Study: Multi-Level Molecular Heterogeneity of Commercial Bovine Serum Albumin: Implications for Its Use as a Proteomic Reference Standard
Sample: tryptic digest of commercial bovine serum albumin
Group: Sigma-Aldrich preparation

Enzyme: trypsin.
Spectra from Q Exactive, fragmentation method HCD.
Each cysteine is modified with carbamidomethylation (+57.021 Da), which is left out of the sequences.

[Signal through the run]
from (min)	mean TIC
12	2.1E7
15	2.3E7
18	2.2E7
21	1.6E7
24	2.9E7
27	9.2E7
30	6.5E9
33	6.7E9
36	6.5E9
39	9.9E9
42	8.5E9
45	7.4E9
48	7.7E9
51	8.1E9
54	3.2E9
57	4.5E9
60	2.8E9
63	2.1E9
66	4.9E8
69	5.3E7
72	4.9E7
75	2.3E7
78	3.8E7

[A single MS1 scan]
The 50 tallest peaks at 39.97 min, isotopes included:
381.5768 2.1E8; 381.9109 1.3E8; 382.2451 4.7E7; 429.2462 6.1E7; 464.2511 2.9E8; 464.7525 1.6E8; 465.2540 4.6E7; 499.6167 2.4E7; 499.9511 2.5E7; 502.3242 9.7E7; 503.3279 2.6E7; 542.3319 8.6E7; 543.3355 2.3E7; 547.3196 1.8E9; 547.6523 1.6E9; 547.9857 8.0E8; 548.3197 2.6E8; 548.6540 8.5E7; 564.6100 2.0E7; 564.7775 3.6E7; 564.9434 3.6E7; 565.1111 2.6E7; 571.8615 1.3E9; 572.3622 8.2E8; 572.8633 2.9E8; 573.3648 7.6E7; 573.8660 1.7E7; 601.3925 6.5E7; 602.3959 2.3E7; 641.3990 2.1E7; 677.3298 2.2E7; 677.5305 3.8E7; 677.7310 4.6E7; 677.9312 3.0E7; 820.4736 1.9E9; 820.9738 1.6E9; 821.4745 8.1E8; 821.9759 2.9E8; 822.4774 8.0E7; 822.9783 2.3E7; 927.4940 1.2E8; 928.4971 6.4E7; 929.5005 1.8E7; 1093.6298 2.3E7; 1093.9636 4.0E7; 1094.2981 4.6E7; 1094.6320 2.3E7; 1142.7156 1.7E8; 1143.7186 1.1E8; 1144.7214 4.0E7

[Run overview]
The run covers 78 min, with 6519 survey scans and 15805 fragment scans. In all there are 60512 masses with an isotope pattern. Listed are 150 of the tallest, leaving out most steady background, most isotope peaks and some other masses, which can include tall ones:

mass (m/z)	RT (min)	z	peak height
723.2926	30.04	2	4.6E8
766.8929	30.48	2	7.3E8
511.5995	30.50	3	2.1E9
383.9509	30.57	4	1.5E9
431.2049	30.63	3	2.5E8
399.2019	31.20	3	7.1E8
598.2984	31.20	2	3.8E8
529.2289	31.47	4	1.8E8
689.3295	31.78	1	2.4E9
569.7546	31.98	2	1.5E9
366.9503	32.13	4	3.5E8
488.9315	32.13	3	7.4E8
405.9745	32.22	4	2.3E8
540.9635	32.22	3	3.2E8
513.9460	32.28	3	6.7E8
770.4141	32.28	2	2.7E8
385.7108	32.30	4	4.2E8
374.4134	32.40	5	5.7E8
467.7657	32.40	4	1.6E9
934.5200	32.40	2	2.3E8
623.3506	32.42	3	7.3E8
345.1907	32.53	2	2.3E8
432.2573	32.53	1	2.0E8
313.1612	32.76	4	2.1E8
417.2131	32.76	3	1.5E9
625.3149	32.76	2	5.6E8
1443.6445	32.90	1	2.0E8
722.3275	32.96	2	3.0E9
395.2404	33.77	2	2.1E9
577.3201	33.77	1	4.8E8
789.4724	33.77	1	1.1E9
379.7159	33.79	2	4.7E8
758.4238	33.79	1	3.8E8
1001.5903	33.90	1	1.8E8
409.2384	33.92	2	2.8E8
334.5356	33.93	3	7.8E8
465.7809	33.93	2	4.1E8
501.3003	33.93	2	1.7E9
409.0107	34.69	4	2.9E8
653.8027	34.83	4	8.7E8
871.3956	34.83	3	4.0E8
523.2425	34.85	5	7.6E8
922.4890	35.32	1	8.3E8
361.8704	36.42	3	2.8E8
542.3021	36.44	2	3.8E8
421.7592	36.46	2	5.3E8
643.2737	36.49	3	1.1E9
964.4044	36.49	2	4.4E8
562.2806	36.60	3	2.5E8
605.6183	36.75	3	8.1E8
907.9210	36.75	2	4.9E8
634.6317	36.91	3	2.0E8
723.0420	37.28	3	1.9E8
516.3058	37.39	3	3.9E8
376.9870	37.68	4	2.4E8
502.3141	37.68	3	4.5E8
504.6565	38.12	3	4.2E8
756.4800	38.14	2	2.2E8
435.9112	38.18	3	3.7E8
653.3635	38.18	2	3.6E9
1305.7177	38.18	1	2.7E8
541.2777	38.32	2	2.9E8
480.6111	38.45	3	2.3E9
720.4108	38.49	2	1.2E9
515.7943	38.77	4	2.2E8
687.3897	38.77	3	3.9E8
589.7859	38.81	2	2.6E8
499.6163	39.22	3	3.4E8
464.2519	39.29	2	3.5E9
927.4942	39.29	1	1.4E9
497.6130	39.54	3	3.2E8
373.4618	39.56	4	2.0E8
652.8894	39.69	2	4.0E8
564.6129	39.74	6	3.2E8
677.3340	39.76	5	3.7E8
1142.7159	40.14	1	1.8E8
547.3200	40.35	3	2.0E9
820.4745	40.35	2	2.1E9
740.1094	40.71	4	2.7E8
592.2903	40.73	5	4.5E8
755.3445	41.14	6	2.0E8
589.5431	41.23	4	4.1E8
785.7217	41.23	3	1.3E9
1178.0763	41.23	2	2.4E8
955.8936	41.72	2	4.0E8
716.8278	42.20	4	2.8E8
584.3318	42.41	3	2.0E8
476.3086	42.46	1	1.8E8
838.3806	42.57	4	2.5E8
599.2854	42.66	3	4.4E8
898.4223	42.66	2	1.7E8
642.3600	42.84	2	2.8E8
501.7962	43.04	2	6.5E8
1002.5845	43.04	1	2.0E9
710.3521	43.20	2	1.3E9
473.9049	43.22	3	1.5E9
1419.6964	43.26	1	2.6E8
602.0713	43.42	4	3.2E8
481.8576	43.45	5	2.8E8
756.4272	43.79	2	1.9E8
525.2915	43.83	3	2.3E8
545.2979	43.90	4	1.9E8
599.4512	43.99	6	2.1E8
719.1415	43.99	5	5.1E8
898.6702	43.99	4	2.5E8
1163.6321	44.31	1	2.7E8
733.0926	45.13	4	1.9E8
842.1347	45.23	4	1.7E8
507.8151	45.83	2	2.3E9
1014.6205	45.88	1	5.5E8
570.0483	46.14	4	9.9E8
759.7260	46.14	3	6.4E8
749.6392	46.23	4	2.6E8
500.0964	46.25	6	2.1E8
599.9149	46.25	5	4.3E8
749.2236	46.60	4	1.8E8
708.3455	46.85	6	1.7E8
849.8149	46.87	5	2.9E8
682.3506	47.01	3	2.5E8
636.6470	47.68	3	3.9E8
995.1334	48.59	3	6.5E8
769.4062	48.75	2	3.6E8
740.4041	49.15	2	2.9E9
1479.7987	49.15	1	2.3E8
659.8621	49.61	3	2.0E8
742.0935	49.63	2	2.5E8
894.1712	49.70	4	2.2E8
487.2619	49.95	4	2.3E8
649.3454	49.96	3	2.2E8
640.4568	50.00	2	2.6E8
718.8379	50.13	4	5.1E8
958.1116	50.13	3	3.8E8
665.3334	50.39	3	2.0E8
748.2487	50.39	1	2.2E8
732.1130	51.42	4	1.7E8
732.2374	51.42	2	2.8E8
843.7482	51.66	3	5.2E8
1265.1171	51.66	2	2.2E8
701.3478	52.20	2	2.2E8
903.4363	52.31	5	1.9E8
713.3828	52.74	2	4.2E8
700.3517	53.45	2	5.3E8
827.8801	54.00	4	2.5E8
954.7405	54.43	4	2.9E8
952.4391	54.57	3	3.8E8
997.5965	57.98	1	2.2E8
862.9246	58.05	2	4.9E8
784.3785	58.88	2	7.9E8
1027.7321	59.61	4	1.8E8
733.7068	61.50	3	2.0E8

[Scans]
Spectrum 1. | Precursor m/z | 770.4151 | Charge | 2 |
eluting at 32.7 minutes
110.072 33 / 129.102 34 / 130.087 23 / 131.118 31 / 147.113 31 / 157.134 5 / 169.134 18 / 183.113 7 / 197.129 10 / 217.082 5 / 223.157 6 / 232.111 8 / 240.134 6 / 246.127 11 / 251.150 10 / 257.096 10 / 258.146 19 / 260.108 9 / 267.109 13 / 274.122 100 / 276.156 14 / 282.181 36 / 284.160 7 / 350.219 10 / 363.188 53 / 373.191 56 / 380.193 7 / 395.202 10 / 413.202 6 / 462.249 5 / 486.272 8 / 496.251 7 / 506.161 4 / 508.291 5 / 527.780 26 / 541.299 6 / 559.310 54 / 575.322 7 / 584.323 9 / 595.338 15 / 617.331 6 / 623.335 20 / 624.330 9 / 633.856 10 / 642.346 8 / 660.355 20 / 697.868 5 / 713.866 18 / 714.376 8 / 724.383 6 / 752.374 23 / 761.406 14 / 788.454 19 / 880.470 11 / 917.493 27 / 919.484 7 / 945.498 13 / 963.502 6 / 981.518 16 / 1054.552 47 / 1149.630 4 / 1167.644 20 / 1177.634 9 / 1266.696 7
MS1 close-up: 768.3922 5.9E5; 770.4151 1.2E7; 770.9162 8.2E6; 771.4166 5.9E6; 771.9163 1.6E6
Identified fragments: {"110.072": "immonium H", "129.102": "y1-H2O", "130.087": "y1-NH3", "147.113": "y1", "169.134": "internal-PV-CO", "197.129": "internal-PV", "217.082": "internal-SE", "223.157": "internal-LH-CO", "232.111": "internal-CV-CO", "246.127": "a2", "251.150": "internal-LH", "258.146": "y2-H2O", "260.108": "internal-CV", "267.109": "internal-HE", "274.122": "b2", "276.156": "y2", "284.160": "internal-PVS", "350.219": "internal-VLH", "363.188": "y3", "373.191": "b3", "380.193": "internal-LHE", "395.202": "internal-HEK", "413.202": "internal-PVSE", "462.249": "y4", "486.272": "b4", "496.251": "internal-HEKT", "508.291": "internal-LHEK", "527.780": "y9++", "541.299": "y5-H2O", "559.310": "y5", "575.322": "y10-H2O++", "584.323": "y10++", "595.338": "a5", "623.335": "b5", "624.330": "b11-NH3++", "633.856": "y11++", "642.346": "y6-H2O", "660.355": "y6", "713.866": "y12++", "724.383": "a6", "752.374": "b6", "761.406": "precursor-H2O++", "788.454": "y7", "880.470": "b7", "917.493": "y8", "963.502": "b8-H2O", "981.518": "b8", "1054.552": "y9", "1149.630": "y10-H2O", "1167.644": "y10", "1177.634": "b10", "1266.696": "y11"}
Call: LCVLHEKTPVSEK [high, 99%]
Source protein: Albumin (ALB, P02769)

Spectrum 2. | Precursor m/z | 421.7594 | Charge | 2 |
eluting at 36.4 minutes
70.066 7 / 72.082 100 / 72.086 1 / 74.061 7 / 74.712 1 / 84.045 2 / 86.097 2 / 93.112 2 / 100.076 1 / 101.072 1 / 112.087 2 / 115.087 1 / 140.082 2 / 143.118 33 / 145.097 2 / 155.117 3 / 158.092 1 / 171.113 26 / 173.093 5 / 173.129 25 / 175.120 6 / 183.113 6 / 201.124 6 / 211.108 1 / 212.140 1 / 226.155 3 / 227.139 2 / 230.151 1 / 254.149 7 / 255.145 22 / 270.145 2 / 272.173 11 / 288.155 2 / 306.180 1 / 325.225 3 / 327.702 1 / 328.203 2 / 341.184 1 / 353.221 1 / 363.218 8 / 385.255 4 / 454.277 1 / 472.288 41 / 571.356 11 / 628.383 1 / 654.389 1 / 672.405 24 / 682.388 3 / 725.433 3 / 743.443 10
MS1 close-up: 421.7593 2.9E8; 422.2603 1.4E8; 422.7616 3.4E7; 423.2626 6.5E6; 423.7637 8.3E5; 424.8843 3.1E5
Identified fragments: {"70.066": "immonium P", "72.082": "immonium V", "74.061": "immonium T", "86.097": "immonium L/I", "112.087": "immonium R-NH3", "143.118": "a2", "145.097": "internal-AT-CO", "158.092": "y1-NH3", "171.113": "b2", "173.093": "internal-AT", "173.129": "internal-TV-CO", "175.120": "y1", "183.113": "internal-TV-H2O", "201.124": "internal-TV", "254.149": "b3-H2O", "255.145": "y2-NH3", "270.145": "internal-TVS-H2O", "272.173": "y2", "288.155": "internal-TVS", "327.702": "y6-H2O++", "353.221": "b4-H2O", "363.218": "y7-H2O++", "385.255": "y3", "454.277": "y4-H2O", "472.288": "y4", "654.389": "y6-H2O", "672.405": "y6", "725.433": "y7-H2O", "743.443": "y7"}
Call: VATVSLPR [high, 99%]
Source protein: Trypsin (P00761, Sus scrofa), a common contaminant

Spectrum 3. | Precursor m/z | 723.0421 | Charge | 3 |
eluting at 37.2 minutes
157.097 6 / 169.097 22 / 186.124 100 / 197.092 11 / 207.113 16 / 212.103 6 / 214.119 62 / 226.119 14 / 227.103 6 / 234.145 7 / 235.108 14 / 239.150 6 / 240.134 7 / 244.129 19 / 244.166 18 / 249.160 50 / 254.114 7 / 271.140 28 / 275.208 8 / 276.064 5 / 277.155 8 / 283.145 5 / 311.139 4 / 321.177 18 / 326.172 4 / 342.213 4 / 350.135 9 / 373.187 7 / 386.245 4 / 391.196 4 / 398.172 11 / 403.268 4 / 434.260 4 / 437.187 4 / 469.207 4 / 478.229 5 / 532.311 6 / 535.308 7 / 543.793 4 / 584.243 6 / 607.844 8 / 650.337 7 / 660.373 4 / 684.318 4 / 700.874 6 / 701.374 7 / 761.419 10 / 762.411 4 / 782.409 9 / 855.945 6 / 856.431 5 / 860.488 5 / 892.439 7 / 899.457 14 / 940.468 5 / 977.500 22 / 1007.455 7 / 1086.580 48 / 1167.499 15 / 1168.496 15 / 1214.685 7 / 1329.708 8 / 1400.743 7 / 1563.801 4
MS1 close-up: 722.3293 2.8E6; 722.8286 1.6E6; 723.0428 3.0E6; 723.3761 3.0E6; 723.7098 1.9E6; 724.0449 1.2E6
Identified fragments: {"157.097": "internal-VG", "186.124": "a2", "197.092": "b2-NH3", "207.113": "internal-SF-CO", "214.119": "b2", "227.103": "internal-PE", "235.108": "internal-SF", "244.129": "internal-DK", "254.114": "b3-NH3", "271.140": "b3", "275.208": "y2", "283.145": "internal-FY-CO", "311.139": "internal-FY", "326.172": "internal-PEV", "350.135": "internal-YAD", "386.245": "y3-NH3", "391.196": "internal-GVSF", "398.172": "internal-SFY", "403.268": "y3", "469.207": "internal-SFYA", "478.229": "internal-YADK", "532.311": "y4", "543.793": "y9++", "607.844": "y10++", "660.373": "y5", "684.318": "internal-PEVTQE", "700.874": "y12++", "701.374": "y12++ iso1", "761.419": "y6", "782.409": "y13++", "855.945": "y14++", "860.488": "y7", "899.457": "y15++", "940.468": "y16-NH3++", "977.500": "y17++", "1086.580": "y9", "1214.685": "y10", "1329.708": "y11", "1400.743": "y12", "1563.801": "y13"}
Call: NVGVSFYADKPEVTQEQKK [high, 99%]
Source protein: Alpha-1-acid glycoprotein (ORM1, Q3SZR3)
Apparently also in the isolation window: YICDNQDTISSK (2+, m/z 722.33): y2 234.145, b2 277.155, y3 321.177, y4 434.260, b3 437.187, y5 535.308, y6 650.337, y8 892.439, y10 1167.499

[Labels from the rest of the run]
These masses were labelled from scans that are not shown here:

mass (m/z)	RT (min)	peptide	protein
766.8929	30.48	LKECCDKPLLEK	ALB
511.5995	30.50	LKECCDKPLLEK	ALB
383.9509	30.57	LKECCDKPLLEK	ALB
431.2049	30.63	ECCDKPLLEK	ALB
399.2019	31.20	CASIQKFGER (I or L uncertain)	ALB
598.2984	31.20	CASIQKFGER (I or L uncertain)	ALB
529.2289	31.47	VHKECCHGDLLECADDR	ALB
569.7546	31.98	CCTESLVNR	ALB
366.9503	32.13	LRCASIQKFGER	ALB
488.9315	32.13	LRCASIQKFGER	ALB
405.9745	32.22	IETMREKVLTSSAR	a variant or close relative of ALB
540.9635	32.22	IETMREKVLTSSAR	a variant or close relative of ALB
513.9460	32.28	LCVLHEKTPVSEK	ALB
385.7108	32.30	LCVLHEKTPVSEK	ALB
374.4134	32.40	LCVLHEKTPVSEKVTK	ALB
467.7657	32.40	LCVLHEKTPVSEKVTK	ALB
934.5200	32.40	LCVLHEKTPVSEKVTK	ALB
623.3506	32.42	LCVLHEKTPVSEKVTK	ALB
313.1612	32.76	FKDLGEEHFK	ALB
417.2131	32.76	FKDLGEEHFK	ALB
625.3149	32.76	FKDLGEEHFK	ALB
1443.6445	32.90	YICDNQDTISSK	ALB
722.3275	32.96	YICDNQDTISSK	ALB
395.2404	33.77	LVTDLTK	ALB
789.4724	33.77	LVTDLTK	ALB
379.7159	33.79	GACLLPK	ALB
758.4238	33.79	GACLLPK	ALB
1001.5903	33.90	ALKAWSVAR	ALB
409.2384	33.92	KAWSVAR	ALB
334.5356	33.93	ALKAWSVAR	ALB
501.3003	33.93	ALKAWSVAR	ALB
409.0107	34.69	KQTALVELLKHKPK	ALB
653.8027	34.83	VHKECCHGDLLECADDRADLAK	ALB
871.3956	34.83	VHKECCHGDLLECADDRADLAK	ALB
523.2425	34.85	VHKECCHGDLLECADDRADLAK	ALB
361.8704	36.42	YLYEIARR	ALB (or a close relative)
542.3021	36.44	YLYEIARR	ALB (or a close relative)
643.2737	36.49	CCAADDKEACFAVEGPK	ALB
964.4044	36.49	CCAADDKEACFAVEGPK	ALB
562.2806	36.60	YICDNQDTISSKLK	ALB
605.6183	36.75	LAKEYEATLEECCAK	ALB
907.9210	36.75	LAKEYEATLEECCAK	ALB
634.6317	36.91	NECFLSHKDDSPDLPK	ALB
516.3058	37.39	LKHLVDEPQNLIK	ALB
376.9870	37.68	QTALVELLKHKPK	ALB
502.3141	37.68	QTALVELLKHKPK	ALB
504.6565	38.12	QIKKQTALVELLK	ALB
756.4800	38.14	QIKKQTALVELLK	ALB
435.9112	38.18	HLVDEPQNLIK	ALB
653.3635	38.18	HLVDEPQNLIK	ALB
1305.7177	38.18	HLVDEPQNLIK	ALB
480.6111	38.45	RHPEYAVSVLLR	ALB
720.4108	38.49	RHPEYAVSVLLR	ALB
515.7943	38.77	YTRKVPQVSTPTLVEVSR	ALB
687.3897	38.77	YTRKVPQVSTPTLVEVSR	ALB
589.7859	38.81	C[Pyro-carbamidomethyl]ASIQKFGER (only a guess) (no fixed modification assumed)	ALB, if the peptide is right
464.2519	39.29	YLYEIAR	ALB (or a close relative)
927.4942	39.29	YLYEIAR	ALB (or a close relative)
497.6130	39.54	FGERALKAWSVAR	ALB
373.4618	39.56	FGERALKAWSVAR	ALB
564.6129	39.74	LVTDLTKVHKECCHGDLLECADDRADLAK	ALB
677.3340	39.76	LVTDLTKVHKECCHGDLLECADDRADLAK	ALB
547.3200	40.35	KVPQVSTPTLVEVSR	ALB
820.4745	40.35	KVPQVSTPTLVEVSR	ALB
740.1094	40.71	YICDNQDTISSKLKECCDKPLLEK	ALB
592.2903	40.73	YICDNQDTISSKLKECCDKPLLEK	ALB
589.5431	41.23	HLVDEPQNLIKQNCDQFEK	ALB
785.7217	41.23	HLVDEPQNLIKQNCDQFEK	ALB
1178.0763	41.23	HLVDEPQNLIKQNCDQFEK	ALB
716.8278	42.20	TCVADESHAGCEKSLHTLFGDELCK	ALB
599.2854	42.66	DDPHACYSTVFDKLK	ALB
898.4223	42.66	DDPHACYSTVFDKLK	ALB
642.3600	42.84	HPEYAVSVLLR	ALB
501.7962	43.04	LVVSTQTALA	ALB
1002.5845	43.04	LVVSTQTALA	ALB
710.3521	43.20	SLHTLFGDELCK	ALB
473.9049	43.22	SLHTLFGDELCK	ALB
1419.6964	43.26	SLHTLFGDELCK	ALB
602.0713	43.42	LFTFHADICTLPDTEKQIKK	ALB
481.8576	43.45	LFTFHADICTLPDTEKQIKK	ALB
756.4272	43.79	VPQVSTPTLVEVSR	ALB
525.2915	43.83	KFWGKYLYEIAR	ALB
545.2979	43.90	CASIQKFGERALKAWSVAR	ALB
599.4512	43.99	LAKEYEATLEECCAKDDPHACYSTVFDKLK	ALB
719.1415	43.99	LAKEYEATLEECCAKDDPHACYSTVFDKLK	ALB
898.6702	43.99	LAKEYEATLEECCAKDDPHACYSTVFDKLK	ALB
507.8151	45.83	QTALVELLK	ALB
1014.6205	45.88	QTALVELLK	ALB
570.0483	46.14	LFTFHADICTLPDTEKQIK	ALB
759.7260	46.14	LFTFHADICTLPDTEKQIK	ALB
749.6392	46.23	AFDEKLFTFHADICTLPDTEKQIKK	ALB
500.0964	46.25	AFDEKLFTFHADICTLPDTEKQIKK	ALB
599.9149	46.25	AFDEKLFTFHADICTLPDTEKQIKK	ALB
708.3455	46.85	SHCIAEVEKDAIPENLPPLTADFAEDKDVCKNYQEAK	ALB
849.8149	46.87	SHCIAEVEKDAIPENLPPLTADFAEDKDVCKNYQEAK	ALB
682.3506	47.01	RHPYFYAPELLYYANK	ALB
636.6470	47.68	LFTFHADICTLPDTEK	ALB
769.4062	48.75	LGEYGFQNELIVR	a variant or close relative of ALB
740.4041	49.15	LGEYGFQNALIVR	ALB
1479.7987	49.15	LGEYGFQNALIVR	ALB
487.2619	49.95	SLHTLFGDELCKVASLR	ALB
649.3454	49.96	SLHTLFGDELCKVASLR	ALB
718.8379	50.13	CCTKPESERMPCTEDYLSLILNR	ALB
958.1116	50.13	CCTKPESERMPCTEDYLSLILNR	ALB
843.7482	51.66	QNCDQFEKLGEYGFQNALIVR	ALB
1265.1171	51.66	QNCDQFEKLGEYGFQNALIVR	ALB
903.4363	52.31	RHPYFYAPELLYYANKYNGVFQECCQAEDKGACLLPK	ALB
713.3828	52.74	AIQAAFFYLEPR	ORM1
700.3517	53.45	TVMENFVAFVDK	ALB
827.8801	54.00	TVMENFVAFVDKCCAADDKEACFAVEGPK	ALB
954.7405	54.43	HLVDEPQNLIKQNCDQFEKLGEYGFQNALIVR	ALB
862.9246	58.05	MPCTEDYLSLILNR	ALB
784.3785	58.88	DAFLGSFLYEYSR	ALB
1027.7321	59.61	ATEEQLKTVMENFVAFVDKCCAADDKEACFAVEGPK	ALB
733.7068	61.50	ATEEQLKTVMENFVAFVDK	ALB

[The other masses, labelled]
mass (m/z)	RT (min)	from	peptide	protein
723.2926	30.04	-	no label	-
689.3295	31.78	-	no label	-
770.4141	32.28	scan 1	LCVLHEKTPVSEK	ALB
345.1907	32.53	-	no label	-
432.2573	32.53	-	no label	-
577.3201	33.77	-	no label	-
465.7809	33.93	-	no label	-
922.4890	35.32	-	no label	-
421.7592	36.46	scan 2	VATVSLPR	Trypsin (P00761) of Sus scrofa, a contaminant
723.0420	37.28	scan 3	NVGVSFYADKPEVTQEQKK	ORM1
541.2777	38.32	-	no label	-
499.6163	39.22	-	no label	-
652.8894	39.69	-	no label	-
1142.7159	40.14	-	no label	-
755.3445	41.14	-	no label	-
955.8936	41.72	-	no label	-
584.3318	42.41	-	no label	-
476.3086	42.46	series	likely an ethoxylated polymer, in a series 44.026 Da apart in neutral mass	-
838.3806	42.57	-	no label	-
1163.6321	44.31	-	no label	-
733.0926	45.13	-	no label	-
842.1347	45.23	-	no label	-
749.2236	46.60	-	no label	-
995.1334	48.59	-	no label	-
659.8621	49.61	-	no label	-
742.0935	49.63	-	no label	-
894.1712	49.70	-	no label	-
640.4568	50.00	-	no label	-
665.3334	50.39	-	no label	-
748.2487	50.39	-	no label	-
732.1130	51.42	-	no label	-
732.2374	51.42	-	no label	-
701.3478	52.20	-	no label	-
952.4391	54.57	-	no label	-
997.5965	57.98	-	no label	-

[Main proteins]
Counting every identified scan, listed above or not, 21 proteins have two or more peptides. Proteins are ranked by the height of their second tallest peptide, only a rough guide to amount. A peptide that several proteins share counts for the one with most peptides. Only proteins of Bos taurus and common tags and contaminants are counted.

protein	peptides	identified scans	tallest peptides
Albumin (ALB, P02769)	303	2225	3.6E9 3.5E9 3.0E9
Alpha-1-acid glycoprotein (ORM1, Q3SZR3)	19	41	4.2E8 1.9E8 1.1E8
Trypsin (P00761, Sus scrofa), a common contaminant	2	9	5.3E8 1.4E8
Serpin A3-3 (SERPINA3-3, Q3ZEJ6) (or a close relative)	8	18	7.3E7 6.3E7 6.1E7
Beta-casein (CSN2, P02666)	7	15	5.3E7 5.2E7 2.0E7
Transthyretin (TTR, O46375)	10	23	1.2E8 2.7E7 2.4E7
Alpha-S1-casein (CSN1S1, P02662)	3	7	1.8E7 1.6E7 1.4E7
Alpha-S2-casein (CSN1S2, P02663)	9	19	2.4E7 1.2E7 8.7E6
CD5 molecule like (CD5L, A6QNW7)	11	21	3.1E7 1.1E7 6.8E6
Antithrombin-III (SERPINC1, P41361)	7	17	9.7E6 8.9E6 7.9E6
Kappa-casein (CSN3, P02668)	3	10	1.6E7 6.9E6 5.7E6
Serpin A3-2 (SERPINA3-2, A2I7M9) (or a close relative)	2	5	6.5E7 5.9E6
Keratin, type I cytoskeletal 9 (KRT9, P35527, Homo sapiens), a common contaminant	5	5	7.4E6 5.5E6 5.1E6
Keratin, type II cytoskeletal 1 (KRT1, P04264, Homo sapiens), a common contaminant	6	6	7.4E6 4.4E6 2.0E6
Serotransferrin (TF, Q29443)	4	5	2.1E7 3.8E6 2.5E6
Beta-lactoglobulin (LGB, P02754)	5	6	1.1E7 3.6E6 2.5E6
Alpha-1-antiproteinase (SERPINA1, P34955)	4	4	4.5E6 3.2E6 2.7E6
Keratin, type I cytoskeletal 10 (KRT10, P13645, Homo sapiens), a common contaminant	2	2	2.7E6 1.6E6
Kininogen-2 (KNG2, P01045) (or a close relative)	2	2	2.4E6 9.6E5
Keratin, type II cytoskeletal 2 epidermal (KRT2, P35908, Homo sapiens), a common contaminant	2	2	1.9E6 9.0E5
IGL@ protein (IGL@, Q3T101)	2	2	9.6E6 7.5E5